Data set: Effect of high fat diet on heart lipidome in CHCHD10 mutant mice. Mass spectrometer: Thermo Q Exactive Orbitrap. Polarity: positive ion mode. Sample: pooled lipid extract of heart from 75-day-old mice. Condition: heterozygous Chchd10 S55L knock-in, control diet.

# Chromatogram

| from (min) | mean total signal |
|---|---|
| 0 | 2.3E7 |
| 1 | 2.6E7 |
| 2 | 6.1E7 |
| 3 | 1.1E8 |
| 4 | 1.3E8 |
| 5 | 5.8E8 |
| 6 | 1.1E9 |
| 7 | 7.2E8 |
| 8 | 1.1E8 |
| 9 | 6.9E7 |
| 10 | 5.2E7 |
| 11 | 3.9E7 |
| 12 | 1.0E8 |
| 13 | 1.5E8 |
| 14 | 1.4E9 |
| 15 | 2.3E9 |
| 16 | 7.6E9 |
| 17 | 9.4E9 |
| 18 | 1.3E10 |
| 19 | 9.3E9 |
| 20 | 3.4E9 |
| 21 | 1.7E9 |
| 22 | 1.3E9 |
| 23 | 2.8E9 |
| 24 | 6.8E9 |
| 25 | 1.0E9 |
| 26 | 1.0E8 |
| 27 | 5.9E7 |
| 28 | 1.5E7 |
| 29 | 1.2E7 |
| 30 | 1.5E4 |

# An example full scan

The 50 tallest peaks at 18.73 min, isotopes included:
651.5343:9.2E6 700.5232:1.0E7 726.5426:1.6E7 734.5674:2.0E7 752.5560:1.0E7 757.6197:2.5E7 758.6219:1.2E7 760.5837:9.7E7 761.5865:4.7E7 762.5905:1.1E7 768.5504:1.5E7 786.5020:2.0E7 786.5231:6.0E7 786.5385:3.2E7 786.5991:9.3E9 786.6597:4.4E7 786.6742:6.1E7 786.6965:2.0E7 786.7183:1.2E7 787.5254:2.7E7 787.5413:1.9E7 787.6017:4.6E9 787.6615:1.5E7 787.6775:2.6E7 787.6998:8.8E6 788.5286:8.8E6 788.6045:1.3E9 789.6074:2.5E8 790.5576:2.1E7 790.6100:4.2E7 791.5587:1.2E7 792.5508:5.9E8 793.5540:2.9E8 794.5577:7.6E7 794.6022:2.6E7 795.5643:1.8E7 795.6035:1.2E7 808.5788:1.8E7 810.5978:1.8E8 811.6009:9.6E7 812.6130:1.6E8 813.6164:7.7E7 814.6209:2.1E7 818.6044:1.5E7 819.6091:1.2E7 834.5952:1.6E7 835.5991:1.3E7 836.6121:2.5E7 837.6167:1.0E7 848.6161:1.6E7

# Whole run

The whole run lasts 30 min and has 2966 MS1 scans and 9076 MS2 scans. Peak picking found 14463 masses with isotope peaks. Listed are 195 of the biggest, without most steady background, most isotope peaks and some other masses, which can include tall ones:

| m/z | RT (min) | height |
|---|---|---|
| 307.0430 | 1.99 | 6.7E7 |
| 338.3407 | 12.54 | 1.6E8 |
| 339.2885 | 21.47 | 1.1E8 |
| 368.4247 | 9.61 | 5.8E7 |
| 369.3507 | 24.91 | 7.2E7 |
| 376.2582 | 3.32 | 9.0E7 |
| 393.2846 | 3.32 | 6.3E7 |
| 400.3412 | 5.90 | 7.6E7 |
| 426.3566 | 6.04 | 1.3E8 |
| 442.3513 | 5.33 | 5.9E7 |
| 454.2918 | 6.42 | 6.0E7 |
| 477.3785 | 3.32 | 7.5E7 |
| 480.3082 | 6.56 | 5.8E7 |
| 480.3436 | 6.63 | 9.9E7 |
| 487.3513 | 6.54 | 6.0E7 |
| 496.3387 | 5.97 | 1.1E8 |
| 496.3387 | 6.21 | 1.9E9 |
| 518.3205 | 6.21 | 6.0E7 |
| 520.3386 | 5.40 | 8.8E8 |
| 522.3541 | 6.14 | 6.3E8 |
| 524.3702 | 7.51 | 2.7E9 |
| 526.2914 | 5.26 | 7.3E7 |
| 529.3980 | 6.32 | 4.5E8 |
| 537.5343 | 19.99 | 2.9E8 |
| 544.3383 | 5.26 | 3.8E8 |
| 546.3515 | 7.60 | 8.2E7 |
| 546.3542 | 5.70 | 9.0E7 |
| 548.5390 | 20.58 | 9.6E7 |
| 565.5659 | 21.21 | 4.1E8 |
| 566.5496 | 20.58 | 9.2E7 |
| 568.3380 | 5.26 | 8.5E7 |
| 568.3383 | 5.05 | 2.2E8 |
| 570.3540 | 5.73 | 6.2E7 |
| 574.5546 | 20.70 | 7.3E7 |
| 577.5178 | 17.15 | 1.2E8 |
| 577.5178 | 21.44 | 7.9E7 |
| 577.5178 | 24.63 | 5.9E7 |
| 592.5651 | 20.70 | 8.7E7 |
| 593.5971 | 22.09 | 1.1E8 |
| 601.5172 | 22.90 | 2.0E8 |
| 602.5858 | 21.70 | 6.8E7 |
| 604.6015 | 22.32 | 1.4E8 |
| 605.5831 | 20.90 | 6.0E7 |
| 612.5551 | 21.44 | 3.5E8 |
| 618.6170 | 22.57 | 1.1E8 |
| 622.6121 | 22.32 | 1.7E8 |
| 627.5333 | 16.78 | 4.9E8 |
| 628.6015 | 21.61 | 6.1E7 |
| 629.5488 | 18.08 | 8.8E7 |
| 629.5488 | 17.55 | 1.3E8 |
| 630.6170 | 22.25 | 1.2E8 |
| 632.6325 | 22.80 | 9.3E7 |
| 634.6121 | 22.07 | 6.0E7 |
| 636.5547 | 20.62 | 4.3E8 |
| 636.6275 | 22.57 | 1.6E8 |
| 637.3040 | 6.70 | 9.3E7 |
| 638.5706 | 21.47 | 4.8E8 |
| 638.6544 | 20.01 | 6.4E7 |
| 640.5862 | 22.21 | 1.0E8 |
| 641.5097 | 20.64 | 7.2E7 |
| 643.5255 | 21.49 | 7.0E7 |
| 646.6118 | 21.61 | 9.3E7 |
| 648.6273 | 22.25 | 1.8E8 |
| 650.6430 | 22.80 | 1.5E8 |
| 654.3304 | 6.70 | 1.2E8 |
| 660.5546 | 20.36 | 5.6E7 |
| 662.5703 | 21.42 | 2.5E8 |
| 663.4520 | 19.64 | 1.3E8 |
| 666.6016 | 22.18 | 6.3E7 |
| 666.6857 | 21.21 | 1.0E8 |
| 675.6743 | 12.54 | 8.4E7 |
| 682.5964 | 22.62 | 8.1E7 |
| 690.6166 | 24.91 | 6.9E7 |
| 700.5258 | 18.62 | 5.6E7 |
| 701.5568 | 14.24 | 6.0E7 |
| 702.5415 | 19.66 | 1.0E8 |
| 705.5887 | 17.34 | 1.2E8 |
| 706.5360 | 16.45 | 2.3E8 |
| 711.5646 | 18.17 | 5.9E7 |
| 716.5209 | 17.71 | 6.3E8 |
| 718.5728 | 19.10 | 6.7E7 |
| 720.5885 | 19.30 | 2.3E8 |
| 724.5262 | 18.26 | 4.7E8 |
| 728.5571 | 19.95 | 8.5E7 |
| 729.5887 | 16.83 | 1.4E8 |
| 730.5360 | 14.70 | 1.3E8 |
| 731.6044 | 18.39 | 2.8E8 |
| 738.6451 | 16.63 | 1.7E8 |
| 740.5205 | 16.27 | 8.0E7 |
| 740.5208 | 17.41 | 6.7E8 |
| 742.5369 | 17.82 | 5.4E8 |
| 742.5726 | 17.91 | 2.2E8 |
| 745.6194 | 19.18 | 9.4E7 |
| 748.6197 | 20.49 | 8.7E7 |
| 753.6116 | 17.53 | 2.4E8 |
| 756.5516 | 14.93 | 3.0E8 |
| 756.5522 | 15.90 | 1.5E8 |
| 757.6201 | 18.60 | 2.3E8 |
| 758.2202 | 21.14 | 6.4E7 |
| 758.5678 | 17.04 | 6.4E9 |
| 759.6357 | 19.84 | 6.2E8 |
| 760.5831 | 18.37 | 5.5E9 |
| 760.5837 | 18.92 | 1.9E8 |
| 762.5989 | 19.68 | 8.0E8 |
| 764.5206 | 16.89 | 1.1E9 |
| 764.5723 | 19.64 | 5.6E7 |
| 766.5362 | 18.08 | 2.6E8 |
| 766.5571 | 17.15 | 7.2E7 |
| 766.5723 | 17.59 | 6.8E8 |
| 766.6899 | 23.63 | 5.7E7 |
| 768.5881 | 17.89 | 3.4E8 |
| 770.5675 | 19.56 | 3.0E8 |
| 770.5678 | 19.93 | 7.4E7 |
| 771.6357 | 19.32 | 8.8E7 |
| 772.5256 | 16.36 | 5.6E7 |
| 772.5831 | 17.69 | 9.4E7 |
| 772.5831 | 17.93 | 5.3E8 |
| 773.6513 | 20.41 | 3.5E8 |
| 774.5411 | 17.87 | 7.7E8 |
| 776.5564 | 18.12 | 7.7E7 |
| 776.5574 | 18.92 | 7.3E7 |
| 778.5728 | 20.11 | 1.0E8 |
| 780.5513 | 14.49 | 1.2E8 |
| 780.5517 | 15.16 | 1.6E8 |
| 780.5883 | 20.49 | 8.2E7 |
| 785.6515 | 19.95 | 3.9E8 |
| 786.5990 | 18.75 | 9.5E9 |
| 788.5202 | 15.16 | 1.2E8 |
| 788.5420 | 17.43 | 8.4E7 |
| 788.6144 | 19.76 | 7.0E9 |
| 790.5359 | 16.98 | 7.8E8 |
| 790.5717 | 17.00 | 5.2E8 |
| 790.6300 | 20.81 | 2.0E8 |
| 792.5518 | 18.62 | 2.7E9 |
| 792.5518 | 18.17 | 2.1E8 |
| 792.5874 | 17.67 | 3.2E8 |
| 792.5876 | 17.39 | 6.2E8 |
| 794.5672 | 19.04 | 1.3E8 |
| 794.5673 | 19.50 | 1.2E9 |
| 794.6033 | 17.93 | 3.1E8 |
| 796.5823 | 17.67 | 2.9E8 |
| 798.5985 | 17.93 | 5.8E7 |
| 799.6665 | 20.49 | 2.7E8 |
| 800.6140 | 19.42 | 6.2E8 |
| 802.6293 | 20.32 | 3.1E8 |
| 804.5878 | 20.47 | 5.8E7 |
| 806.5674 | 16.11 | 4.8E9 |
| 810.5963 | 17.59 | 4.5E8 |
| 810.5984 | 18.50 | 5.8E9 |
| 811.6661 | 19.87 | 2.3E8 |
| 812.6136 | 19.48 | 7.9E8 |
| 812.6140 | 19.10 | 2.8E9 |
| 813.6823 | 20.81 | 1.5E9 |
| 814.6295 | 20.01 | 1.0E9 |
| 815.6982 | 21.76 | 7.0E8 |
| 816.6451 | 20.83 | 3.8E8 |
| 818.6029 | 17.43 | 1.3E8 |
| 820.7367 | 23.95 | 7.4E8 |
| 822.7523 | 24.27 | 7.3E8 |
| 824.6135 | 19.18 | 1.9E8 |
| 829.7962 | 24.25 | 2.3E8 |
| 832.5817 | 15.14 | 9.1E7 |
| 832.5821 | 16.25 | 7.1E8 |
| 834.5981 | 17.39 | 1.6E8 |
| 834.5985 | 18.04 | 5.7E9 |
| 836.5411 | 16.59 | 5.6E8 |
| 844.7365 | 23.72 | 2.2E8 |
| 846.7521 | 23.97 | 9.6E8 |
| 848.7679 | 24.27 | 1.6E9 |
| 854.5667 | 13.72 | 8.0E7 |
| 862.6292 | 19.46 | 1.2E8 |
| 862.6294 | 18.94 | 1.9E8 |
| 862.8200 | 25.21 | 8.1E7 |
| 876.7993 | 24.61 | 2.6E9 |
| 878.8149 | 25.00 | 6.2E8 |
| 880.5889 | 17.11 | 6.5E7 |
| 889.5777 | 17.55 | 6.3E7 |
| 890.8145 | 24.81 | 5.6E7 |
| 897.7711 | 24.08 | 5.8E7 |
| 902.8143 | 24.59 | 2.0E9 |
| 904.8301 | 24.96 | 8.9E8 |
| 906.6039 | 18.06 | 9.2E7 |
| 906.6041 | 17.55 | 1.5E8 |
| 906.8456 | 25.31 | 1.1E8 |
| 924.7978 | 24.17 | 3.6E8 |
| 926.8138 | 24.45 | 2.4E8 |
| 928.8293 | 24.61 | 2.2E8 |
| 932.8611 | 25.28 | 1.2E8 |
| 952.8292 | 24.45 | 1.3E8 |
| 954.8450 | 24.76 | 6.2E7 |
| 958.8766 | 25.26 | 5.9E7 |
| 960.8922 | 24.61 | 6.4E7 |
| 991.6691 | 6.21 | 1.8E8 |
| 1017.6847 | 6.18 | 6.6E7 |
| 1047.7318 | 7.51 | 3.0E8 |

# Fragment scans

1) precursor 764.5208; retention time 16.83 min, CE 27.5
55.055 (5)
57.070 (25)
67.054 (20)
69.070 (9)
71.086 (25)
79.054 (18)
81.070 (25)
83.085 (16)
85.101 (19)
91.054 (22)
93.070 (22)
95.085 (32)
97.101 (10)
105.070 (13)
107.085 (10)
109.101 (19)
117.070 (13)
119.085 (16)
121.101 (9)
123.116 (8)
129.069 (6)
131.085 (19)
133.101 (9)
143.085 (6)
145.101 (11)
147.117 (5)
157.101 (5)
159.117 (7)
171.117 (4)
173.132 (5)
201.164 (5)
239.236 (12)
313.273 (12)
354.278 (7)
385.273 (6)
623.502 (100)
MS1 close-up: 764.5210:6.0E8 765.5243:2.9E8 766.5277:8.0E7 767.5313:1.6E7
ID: phosphatidylethanolamine; PE 38:6; C43H74NO8P; [M+H]+.
Fragment ions:
  623.502: C41H67O4+
  385.273: C25H37O3+
  354.278: C24H36NO+
  313.273: C19H37O3+
  239.236: C16H31O+
  201.164: C15H21+
  173.132: C13H17+
  171.117: C13H15+
  159.117: C12H15+
  157.101: C12H13+
  147.117: C11H15+
  145.101: C11H13+
  143.085: C11H11+
  133.101: C10H13+
  131.085: C10H11+
  129.069: C10H9+
  123.116: C9H15+
  121.101: C9H13+
  119.085: C9H11+
  117.070: C9H9+
  109.101: C8H13+
  107.085: C8H11+
  105.070: C8H9+
  97.101: C7H13+
  95.085: C7H11+
  93.070: C7H9+
  91.054: C7H7+
  85.101: C6H13+
  83.085: C6H11+
  81.070: C6H9+
  79.054: C6H7+
  71.086: C5H11+
  69.070: C5H9+
  67.054: C5H7+
  57.070: C4H9+
  55.055: C4H7+

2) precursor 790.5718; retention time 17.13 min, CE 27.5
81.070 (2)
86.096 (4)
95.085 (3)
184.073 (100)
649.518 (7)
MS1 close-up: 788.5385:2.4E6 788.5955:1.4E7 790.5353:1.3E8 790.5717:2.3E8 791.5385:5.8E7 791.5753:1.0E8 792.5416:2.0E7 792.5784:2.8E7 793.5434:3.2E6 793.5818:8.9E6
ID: ether phosphatidylcholine; PC O-38:7; C46H80NO7P; [M+H]+.
Fragment ions:
  86.096: C5H12N+

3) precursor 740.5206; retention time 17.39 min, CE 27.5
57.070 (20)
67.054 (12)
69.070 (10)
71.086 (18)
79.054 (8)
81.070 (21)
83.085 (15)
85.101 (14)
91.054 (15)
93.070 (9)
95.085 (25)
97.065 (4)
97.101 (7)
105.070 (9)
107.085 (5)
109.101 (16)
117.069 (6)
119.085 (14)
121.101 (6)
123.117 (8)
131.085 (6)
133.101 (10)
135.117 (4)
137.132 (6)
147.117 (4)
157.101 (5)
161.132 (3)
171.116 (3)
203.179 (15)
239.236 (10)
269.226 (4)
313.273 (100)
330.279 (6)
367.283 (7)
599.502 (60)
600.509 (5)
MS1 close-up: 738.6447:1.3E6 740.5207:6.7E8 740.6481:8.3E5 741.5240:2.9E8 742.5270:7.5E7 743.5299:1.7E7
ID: Level 3: PE 36:4 | C41H74NO8P | [M+H]+.
Fragment ions:
  600.509: C35H71NO4P+
  599.502: C39H67O4+
  367.283: C22H39O4+
  330.279: C22H36NO+
  313.273: C19H37O3+
  239.236: C16H31O+
  203.179: C15H23+
  157.101: C12H13+
  147.117: C11H15+
  137.132: C10H17+
  133.101: C10H13+
  131.085: C10H11+
  123.117: C9H15+
  121.101: C9H13+
  119.085: C9H11+
  117.069: C9H9+
  109.101: C8H13+
  107.085: C8H11+
  105.070: C8H9+
  97.101: C7H13+
  95.085: C7H11+
  93.070: C7H9+
  91.054: C7H7+
  85.101: C6H13+
  83.085: C6H11+
  81.070: C6H9+
  79.054: C6H7+
  71.086: C5H11+
  69.070: C5H9+
  67.054: C5H7+
  57.070: C4H9+

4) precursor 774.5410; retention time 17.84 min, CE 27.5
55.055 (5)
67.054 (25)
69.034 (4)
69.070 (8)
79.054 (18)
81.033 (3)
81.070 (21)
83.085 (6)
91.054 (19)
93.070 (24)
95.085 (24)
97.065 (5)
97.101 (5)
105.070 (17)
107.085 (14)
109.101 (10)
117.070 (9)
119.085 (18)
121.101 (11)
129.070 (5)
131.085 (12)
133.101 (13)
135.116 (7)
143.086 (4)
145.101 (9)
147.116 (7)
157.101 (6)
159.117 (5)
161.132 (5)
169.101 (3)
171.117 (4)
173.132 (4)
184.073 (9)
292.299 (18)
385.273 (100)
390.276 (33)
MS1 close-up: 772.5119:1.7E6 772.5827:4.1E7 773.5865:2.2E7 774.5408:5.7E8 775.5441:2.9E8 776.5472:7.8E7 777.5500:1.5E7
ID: C45H76NO7P, [M+H]+: PE O-40:8 or an isomer (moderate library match). (ether phosphatidylethanolamine).
Fragment ions:
  390.276: C20H41NO4P+
  385.273: C25H37O3+
  292.299: C20H38N+
  173.132: C13H17+
  171.117: C13H15+
  161.132: C12H17+
  159.117: C12H15+
  157.101: C12H13+
  147.116: C11H15+
  145.101: C11H13+
  143.086: C11H11+
  135.116: C10H15+
  133.101: C10H13+
  131.085: C10H11+
  129.070: C10H9+
  121.101: C9H13+
  119.085: C9H11+
  117.070: C9H9+
  109.101: C8H13+
  107.085: C8H11+
  105.070: C8H9+
  97.065: C6H9O+
  95.085: C7H11+
  93.070: C7H9+
  91.054: C7H7+

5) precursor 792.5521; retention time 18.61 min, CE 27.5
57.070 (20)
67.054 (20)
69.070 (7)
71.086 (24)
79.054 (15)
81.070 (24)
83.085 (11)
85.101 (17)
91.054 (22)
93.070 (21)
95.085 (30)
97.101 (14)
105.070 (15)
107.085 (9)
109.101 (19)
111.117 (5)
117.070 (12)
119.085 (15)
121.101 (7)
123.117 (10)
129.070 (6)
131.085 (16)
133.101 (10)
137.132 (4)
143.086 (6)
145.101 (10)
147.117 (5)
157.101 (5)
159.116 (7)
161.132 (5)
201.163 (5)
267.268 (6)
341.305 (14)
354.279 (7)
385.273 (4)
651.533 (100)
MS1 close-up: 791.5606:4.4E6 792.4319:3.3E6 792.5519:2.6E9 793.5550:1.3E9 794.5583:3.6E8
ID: Fragments are those of a phosphatidylethanolamine. Mass fits PE 40:6, C45H78NO8P, as [M+H]+. Only the total of carbons and double bonds is known.
Fragment ions:
  651.533: C43H71O4+
  354.279: C24H36NO+
  341.305: C21H41O3+
  267.268: C18H35O+
  201.163: C15H21+
  161.132: C12H17+
  159.116: C12H15+
  157.101: C12H13+
  147.117: C11H15+
  145.101: C11H13+
  143.086: C11H11+
  133.101: C10H13+
  131.085: C10H11+
  129.070: C10H9+
  123.117: C9H15+
  121.101: C9H13+
  119.085: C9H11+
  117.070: C9H9+
  111.117: C8H15+
  109.101: C8H13+
  107.085: C8H11+
  105.070: C8H9+
  97.101: C7H13+
  95.085: C7H11+
  93.070: C7H9+
  91.054: C7H7+
  85.101: C6H13+
  83.085: C6H11+
  81.070: C6H9+
  79.054: C6H7+
  71.086: C5H11+
  69.070: C5H9+
  67.054: C5H7+
  57.070: C4H9+

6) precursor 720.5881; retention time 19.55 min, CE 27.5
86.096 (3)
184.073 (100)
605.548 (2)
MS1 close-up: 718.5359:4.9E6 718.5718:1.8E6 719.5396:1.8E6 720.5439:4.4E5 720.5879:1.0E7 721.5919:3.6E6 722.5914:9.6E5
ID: Lipid: PC O-32:0 (C40H82NO7P, [M+H]+).

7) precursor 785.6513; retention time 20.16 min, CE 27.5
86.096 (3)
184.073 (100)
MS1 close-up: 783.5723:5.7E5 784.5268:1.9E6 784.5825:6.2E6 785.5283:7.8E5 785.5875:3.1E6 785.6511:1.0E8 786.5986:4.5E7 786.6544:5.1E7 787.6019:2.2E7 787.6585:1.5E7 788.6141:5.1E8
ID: Lipid SM 40:2;O2 (C45H89N2O6P, [M+H]+); chains and positions are not fixed. Confidence 0.96.

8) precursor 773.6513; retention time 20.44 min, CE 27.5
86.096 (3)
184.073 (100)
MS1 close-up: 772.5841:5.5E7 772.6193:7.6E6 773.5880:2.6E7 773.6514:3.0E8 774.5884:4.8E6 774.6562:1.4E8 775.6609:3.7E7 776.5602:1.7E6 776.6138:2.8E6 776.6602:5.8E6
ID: [M+H]+ of SM 39:1;O2, C44H89N2O6P (rule-based lipid annotation).

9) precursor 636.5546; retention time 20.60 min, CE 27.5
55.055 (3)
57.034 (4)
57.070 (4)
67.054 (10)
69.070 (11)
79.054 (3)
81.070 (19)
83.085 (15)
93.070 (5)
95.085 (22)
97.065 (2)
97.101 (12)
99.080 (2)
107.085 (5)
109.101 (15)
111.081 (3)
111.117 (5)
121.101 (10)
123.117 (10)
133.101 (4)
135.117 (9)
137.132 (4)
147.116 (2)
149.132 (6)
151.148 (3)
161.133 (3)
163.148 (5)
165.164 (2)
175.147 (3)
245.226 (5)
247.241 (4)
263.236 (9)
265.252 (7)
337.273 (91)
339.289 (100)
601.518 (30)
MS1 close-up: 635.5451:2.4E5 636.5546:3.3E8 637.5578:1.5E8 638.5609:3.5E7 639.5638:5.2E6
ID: diacylglycerol; DG 18:1_18:2; C39H70O5; [M+NH4]+.
Fragment ions:
  601.518: C39H69O4+
  339.289: C21H39O3+
  337.273: C21H37O3+
  265.252: C18H33O+
  263.236: C18H31O+
  245.226: C18H29+
  163.148: C12H19+
  149.132: C11H17+
  137.132: C10H17+
  135.117: C10H15+
  123.117: C9H15+
  121.101: C9H13+
  111.117: C8H15+
  109.101: C8H13+
  107.085: C8H11+
  97.101: C7H13+
  95.085: C7H11+
  93.070: C7H9+
  83.085: C6H11+
  81.070: C6H9+
  69.070: C5H9+
  67.054: C5H7+
  57.070: C4H9+

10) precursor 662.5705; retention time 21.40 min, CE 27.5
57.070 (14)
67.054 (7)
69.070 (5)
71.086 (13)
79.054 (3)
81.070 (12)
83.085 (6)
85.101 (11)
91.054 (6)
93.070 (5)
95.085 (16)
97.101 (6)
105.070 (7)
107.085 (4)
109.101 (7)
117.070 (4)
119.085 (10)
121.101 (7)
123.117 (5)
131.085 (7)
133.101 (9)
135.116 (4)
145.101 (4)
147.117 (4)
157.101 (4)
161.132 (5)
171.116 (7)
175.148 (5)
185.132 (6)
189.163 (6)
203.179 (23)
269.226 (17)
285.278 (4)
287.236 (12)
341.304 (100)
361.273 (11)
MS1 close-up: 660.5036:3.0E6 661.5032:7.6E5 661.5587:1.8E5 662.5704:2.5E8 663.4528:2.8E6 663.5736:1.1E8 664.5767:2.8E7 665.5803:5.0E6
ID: DG 18:0_20:4, C41H72O5, [M+NH4]+ (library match). Compound class: diacylglycerol.
Fragment ions:
  361.273: C23H37O3+
  341.304: C21H41O3+
  287.236: C20H31O+
  285.278: C18H37O2+
  269.226: C20H29+
  203.179: C15H23+
  189.163: C14H21+
  185.132: C14H17+
  175.148: C13H19+
  171.116: C13H15+
  161.132: C12H17+
  157.101: C12H13+
  147.117: C11H15+
  145.101: C11H13+
  135.116: C10H15+
  133.101: C10H13+
  131.085: C10H11+
  123.117: C9H15+
  121.101: C9H13+
  119.085: C9H11+
  117.070: C9H9+
  109.101: C8H13+
  107.085: C8H11+
  105.070: C8H9+
  97.101: C7H13+
  95.085: C7H11+
  93.070: C7H9+
  91.054: C7H7+

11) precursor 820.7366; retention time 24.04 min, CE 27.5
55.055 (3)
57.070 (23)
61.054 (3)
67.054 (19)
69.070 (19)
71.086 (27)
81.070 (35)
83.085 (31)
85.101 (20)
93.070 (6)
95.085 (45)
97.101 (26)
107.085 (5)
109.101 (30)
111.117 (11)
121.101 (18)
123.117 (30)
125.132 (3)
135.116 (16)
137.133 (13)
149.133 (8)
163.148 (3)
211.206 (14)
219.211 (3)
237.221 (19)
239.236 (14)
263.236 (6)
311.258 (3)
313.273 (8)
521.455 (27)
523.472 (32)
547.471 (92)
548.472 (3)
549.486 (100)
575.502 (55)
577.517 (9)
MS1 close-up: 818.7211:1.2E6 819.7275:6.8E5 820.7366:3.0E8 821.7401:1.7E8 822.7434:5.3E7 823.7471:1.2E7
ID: Lipid: TG 48:2 (C51H94O6, [M+NH4]+).
Fragment ions:
  577.517: C37H69O4+
  575.502: C37H67O4+
  549.486: C35H65O4+
  547.471: C35H63O4+
  523.472: C33H63O4+
  521.455: C33H61O4+
  313.273: C19H37O3+
  263.236: C18H31O+
  239.236: C16H31O+
  237.221: C16H29O+
  211.206: C14H27O+
  149.133: C11H17+
  137.133: C10H17+
  135.116: C10H15+
  123.117: C9H15+
  121.101: C9H13+
  111.117: C8H15+
  109.101: C8H13+
  107.085: C8H11+
  97.101: C7H13+
  95.085: C7H11+
  93.070: C7H9+
  85.101: C6H13+
  83.085: C6H11+
  81.070: C6H9+
  71.086: C5H11+
  69.070: C5H9+
  67.054: C5H7+
  57.070: C4H9+

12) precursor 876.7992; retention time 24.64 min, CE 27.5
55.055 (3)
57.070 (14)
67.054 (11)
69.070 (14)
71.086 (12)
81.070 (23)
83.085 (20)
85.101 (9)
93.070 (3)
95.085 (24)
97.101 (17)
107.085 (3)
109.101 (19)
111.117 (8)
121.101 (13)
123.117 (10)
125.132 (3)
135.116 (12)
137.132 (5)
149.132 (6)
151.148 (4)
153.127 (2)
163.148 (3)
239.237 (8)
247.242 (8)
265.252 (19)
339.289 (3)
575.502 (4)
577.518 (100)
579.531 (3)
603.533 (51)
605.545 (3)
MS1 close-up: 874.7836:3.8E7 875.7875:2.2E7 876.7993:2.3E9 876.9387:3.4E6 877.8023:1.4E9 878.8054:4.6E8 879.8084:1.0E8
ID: Level 3: TG 52:2 | C55H102O6 | [M+NH4]+.
Fragment ions:
  603.533: C39H71O4+
  577.518: C37H69O4+
  575.502: C37H67O4+
  265.252: C18H33O+
  247.242: C18H31+
  239.237: C16H31O+
  149.132: C11H17+
  137.132: C10H17+
  135.116: C10H15+
  123.117: C9H15+
  121.101: C9H13+
  111.117: C8H15+
  109.101: C8H13+
  97.101: C7H13+
  95.085: C7H11+
  85.101: C6H13+
  83.085: C6H11+
  81.070: C6H9+
  71.086: C5H11+
  69.070: C5H9+
  67.054: C5H7+
  57.070: C4H9+

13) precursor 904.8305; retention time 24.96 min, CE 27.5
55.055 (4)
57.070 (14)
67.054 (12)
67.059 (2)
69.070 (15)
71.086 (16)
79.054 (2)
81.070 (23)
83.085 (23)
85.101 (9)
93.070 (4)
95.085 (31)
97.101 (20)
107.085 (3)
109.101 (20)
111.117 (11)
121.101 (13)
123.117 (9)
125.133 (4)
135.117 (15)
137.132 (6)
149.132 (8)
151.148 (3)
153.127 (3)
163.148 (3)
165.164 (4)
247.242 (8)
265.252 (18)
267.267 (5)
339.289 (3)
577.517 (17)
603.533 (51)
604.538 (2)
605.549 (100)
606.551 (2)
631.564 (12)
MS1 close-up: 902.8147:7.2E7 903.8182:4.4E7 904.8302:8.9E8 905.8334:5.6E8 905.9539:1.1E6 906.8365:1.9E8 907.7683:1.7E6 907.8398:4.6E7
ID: triacylglycerol; TG 54:2; C57H106O6; [M+NH4]+. Sum composition; the individual chains are not resolved.
Fragment ions:
  631.564: C41H75O4+
  605.549: C39H73O4+
  603.533: C39H71O4+
  577.517: C37H69O4+
  267.267: C18H35O+
  265.252: C18H33O+
  247.242: C18H31+
  165.164: C12H21+
  149.132: C11H17+
  137.132: C10H17+
  135.117: C10H15+
  123.117: C9H15+
  121.101: C9H13+
  111.117: C8H15+
  109.101: C8H13+
  97.101: C7H13+
  95.085: C7H11+
  93.070: C7H9+
  85.101: C6H13+
  83.085: C6H11+
  81.070: C6H9+
  71.086: C5H11+
  69.070: C5H9+
  67.054: C5H7+
  57.070: C4H9+
  55.055: C4H7+

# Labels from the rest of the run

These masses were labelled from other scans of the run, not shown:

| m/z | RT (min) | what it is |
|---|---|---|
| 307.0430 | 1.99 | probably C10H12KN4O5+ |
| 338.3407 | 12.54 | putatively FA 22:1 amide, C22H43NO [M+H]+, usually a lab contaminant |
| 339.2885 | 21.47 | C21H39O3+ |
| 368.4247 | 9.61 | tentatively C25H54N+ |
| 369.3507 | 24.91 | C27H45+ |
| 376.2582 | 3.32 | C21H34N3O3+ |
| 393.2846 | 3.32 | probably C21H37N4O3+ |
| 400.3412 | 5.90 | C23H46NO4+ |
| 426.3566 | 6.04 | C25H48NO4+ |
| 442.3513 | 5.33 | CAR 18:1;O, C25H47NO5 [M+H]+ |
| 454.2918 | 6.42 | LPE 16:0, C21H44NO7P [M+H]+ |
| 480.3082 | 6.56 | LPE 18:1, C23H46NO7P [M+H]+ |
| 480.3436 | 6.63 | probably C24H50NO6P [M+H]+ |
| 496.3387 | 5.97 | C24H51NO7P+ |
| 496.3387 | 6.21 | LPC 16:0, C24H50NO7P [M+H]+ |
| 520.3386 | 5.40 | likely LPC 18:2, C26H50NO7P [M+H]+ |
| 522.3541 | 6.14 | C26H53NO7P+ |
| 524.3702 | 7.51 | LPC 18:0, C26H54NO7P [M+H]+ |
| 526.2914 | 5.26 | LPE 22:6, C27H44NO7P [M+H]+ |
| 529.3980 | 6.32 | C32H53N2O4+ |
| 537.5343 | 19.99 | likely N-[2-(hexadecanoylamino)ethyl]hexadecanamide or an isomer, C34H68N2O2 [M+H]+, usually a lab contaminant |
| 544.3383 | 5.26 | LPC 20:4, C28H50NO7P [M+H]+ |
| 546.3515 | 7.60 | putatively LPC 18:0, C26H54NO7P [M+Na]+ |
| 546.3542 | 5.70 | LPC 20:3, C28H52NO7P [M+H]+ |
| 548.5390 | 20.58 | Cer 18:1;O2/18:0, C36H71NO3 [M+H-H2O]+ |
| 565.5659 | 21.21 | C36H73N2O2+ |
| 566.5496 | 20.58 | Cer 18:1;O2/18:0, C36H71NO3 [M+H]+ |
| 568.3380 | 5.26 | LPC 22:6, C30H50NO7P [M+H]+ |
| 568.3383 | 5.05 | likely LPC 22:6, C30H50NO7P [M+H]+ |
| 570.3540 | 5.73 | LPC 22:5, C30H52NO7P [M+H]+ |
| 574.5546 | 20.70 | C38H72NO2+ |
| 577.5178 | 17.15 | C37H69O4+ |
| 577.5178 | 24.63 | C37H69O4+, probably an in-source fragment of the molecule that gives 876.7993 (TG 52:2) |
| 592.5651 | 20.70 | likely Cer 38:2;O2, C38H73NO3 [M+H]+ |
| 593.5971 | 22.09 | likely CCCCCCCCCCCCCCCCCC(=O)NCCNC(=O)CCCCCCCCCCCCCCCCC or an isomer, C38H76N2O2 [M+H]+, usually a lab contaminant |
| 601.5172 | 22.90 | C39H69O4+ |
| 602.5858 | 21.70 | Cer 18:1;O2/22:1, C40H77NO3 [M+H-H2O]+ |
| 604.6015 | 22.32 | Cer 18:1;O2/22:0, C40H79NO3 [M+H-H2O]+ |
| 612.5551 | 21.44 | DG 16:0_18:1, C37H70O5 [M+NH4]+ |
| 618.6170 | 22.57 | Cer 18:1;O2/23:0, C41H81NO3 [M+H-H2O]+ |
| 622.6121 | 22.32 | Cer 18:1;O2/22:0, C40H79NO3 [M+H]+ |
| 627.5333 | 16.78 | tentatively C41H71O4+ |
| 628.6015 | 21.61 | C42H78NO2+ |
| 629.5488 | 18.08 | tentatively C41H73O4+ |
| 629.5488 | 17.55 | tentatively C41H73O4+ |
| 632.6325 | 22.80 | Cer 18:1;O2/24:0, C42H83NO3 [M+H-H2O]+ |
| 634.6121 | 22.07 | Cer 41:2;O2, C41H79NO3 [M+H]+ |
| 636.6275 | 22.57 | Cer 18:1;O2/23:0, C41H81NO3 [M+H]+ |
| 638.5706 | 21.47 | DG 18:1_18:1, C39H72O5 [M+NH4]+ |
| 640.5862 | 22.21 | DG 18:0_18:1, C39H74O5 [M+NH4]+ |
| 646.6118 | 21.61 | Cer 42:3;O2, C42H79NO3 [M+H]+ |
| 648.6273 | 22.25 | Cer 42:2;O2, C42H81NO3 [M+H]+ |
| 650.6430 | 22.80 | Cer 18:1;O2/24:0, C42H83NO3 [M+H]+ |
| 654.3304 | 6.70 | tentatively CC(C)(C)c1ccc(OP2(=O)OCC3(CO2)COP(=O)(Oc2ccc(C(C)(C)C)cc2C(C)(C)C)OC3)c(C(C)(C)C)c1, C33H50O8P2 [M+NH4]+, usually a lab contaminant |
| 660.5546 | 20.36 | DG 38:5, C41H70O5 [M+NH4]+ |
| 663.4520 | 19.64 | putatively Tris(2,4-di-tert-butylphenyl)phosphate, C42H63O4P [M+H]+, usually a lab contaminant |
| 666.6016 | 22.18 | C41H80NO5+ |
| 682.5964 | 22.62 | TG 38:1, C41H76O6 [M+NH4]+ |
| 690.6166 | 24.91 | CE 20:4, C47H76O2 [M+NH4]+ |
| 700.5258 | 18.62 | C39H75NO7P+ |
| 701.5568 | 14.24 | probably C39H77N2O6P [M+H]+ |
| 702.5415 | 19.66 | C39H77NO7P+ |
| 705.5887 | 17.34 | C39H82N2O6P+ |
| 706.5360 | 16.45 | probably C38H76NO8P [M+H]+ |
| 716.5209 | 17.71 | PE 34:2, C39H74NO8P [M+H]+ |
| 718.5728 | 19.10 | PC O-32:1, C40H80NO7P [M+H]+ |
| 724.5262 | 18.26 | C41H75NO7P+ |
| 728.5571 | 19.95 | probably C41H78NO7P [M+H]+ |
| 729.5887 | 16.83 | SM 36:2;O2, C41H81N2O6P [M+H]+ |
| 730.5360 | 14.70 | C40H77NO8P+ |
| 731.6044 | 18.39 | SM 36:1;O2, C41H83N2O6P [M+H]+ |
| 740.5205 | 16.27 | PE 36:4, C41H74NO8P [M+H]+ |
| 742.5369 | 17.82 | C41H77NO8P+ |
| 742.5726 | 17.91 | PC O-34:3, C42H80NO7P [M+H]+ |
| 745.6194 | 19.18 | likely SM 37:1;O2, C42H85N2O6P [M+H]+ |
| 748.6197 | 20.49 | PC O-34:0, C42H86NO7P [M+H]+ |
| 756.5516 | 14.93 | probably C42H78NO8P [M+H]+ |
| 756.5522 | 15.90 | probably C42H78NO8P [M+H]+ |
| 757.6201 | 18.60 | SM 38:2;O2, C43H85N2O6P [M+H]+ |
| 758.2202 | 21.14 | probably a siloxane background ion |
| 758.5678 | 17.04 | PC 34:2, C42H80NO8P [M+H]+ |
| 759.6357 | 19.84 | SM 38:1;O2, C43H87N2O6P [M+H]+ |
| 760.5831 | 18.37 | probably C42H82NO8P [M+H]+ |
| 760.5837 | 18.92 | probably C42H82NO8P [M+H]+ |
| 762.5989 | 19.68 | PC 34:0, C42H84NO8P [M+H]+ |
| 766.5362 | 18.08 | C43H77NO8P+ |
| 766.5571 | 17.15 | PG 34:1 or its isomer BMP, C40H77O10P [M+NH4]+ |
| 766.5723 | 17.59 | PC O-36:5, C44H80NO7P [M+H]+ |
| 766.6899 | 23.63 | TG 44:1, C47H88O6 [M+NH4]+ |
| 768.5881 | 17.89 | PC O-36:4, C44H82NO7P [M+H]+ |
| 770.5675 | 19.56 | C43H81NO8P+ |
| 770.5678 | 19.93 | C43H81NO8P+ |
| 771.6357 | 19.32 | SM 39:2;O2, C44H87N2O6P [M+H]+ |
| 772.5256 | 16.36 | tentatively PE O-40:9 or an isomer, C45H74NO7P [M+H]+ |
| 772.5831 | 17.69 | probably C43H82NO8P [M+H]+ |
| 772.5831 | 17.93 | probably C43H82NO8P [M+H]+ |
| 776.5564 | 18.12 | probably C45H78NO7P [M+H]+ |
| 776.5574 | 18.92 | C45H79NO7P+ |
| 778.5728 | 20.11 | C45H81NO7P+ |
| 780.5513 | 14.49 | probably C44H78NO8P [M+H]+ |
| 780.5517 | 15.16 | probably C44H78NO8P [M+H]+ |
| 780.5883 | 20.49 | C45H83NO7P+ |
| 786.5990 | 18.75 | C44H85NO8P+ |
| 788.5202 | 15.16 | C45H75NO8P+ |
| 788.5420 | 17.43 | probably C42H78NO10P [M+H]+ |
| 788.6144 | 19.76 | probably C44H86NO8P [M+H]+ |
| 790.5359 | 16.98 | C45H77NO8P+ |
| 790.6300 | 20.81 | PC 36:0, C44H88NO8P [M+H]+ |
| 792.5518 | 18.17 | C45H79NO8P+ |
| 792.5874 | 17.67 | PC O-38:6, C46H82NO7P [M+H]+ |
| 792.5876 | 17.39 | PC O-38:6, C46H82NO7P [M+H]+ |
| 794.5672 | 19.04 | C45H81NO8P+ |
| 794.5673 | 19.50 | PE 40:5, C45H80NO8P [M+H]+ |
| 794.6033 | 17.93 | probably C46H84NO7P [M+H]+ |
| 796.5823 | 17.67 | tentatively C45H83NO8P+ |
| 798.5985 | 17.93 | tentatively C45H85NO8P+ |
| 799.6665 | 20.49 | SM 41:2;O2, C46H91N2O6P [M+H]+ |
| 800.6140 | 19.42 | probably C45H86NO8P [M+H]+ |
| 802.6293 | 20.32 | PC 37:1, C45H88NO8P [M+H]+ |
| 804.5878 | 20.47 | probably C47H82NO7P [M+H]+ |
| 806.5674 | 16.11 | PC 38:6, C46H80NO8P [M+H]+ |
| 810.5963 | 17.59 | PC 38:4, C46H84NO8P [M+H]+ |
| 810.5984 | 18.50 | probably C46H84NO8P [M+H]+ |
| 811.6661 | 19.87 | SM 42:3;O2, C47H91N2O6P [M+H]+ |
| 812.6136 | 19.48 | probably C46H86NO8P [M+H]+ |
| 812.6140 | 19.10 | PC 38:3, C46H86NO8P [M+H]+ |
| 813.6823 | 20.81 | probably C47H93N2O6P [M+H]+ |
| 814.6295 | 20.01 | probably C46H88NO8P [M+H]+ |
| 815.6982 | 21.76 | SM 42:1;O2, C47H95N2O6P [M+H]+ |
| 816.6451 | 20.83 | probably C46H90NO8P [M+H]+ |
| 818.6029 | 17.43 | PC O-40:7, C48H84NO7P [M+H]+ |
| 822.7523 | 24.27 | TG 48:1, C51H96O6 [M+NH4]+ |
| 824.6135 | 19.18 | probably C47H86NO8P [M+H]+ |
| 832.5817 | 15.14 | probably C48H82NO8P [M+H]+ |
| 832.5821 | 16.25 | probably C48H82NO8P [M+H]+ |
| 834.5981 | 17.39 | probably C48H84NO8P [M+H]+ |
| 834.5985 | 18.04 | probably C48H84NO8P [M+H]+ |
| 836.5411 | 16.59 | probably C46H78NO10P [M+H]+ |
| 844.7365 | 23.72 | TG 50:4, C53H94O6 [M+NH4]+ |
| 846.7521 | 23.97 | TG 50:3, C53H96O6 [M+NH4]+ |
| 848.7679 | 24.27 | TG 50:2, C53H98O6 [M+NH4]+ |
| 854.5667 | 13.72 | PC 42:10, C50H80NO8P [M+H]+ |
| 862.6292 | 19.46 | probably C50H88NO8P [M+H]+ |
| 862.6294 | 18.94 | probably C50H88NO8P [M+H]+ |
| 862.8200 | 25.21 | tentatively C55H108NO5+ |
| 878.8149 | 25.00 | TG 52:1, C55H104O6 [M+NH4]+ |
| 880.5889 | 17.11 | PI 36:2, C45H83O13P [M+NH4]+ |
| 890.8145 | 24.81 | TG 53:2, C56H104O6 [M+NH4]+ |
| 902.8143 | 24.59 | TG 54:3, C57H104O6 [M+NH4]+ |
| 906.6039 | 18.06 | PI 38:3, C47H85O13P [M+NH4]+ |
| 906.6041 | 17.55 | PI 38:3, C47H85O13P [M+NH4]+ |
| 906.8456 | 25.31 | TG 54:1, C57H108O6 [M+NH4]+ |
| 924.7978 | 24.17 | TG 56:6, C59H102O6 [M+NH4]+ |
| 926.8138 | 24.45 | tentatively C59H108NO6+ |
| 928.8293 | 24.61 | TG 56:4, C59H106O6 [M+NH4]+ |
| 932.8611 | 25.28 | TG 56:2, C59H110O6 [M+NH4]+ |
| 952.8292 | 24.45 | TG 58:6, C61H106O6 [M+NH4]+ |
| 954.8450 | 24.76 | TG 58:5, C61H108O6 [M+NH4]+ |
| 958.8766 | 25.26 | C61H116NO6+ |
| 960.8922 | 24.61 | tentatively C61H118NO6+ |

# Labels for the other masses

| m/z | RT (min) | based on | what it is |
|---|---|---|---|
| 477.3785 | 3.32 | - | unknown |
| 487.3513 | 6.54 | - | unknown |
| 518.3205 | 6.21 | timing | probably [M+Na]+ of the molecule that gives 496.3387 (LPC 16:0) |
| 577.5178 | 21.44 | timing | probably [M+H-H2O]+ of the molecule that gives 612.5551 (DG 16:0_18:1) |
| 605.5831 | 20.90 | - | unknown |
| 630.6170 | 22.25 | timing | probably [M+H-H2O]+ of the molecule that gives 648.6273 (Cer 42:2;O2) |
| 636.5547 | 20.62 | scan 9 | DG 18:1_18:2, C39H70O5 [M+NH4]+ |
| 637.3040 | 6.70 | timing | probably [M+H]+ of the molecule that gives 654.3304 (C33H50O8P2), usually a lab contaminant |
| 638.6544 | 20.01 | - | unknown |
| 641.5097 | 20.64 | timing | probably [M+Na]+ of the molecule that gives 636.5547 (DG 18:1_18:2) |
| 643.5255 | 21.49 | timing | probably [M+Na]+ of the molecule that gives 638.5706 (DG 18:1_18:1) |
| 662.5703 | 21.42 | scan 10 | putatively DG 18:0_20:4, C41H72O5 [M+NH4]+ |
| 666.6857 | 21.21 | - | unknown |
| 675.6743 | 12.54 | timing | probably [2M+H]+ of the molecule that gives 338.3407 (putatively FA 22:1 amide), usually a lab contaminant |
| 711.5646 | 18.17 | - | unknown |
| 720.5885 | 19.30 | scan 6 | PC O-32:0, C40H82NO7P [M+H]+ |
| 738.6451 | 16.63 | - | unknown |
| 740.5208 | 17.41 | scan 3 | PE 36:4, C41H74NO8P [M+H]+ |
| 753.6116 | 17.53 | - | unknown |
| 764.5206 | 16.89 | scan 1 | PE 38:6, C43H74NO8P [M+H]+ |
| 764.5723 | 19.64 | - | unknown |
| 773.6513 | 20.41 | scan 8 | SM 39:1;O2, C44H89N2O6P [M+H]+ |
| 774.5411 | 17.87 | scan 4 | tentatively PE O-40:8 or an isomer, C45H76NO7P [M+H]+ |
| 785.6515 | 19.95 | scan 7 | SM 40:2;O2, C45H89N2O6P [M+H]+ |
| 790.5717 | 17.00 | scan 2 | PC O-38:7, C46H80NO7P [M+H]+ |
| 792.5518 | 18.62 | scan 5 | PE 40:6, C45H78NO8P [M+H]+ |
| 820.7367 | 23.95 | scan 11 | TG 48:2, C51H94O6 [M+NH4]+ |
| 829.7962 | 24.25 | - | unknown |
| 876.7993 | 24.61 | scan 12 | TG 52:2, C55H102O6 [M+NH4]+ |
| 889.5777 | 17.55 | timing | probably [M+H]+ of the molecule that gives 906.6041 (PI 38:3) |
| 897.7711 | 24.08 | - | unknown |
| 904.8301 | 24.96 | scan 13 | TG 54:2, C57H106O6 [M+NH4]+ |
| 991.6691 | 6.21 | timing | probably [2M+H]+ of the molecule that gives 496.3387 (LPC 16:0) |
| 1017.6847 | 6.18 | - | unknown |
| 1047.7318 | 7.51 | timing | probably [2M+H]+ of the molecule that gives 524.3702 (LPC 18:0) |

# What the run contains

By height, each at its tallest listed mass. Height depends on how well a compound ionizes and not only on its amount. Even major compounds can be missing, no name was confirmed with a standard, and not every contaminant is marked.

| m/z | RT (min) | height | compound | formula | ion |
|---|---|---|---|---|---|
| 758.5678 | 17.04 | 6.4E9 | PC 34:2 | C42H80NO8P | [M+H]+ |
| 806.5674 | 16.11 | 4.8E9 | PC 38:6 | C46H80NO8P | [M+H]+ |
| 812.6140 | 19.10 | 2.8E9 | PC 38:3 | C46H86NO8P | [M+H]+ |
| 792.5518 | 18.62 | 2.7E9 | PE 40:6 | C45H78NO8P | [M+H]+ |
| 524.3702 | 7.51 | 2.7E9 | LPC 18:0 | C26H54NO7P | [M+H]+ |
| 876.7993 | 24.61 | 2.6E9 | TG 52:2 | C55H102O6 | [M+NH4]+ |
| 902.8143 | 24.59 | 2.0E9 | TG 54:3 | C57H104O6 | [M+NH4]+ |
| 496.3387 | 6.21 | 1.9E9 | LPC 16:0 | C24H50NO7P | [M+H]+ |
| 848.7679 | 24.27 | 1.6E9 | TG 50:2 | C53H98O6 | [M+NH4]+ |
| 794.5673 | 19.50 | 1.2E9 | PE 40:5 | C45H80NO8P | [M+H]+ |
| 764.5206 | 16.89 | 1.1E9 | PE 38:6 | C43H74NO8P | [M+H]+ |
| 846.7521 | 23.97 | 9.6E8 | TG 50:3 | C53H96O6 | [M+NH4]+ |
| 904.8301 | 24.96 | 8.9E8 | TG 54:2 | C57H106O6 | [M+NH4]+ |
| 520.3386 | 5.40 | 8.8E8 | likely LPC 18:2 | C26H50NO7P | [M+H]+ |
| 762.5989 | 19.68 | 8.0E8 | PC 34:0 | C42H84NO8P | [M+H]+ |
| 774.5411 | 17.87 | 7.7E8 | tentatively PE O-40:8 or an isomer | C45H76NO7P | [M+H]+ |
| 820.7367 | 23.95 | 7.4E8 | TG 48:2 | C51H94O6 | [M+NH4]+ |
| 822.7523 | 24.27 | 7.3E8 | TG 48:1 | C51H96O6 | [M+NH4]+ |
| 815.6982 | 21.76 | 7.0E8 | SM 42:1;O2 | C47H95N2O6P | [M+H]+ |
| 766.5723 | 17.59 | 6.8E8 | PC O-36:5 | C44H80NO7P | [M+H]+ |
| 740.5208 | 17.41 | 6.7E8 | PE 36:4 | C41H74NO8P | [M+H]+ |
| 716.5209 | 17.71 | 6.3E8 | PE 34:2 | C39H74NO8P | [M+H]+ |
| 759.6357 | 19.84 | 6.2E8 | SM 38:1;O2 | C43H87N2O6P | [M+H]+ |
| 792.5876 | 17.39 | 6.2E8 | PC O-38:6 | C46H82NO7P | [M+H]+ |
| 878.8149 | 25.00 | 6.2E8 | TG 52:1 | C55H104O6 | [M+NH4]+ |
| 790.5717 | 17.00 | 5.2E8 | PC O-38:7 | C46H80NO7P | [M+H]+ |
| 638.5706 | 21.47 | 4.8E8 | DG 18:1_18:1 | C39H72O5 | [M+NH4]+ |
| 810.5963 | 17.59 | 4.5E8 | PC 38:4 | C46H84NO8P | [M+H]+ |
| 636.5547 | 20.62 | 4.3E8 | DG 18:1_18:2 | C39H70O5 | [M+NH4]+ |
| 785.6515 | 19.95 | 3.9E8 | SM 40:2;O2 | C45H89N2O6P | [M+H]+ |
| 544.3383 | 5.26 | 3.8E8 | LPC 20:4 | C28H50NO7P | [M+H]+ |
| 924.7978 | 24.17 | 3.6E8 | TG 56:6 | C59H102O6 | [M+NH4]+ |
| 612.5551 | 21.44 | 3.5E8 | DG 16:0_18:1 | C37H70O5 | [M+NH4]+ |
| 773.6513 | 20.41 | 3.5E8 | SM 39:1;O2 | C44H89N2O6P | [M+H]+ |
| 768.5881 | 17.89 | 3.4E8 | PC O-36:4 | C44H82NO7P | [M+H]+ |
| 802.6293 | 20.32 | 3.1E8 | PC 37:1 | C45H88NO8P | [M+H]+ |
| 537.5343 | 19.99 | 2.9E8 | likely N-[2-(hexadecanoylamino)ethyl]hexadecanamide or an isomer, usually a lab contaminant | C34H68N2O2 | [M+H]+ |
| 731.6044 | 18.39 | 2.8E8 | SM 36:1;O2 | C41H83N2O6P | [M+H]+ |
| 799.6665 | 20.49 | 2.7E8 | SM 41:2;O2 | C46H91N2O6P | [M+H]+ |
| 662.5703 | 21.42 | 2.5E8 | putatively DG 18:0_20:4 | C41H72O5 | [M+NH4]+ |
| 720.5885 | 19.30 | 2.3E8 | PC O-32:0 | C40H82NO7P | [M+H]+ |
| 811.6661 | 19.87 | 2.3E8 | SM 42:3;O2 | C47H91N2O6P | [M+H]+ |
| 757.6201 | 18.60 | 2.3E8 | SM 38:2;O2 | C43H85N2O6P | [M+H]+ |
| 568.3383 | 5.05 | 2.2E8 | likely LPC 22:6 | C30H50NO7P | [M+H]+ |
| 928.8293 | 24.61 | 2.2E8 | TG 56:4 | C59H106O6 | [M+NH4]+ |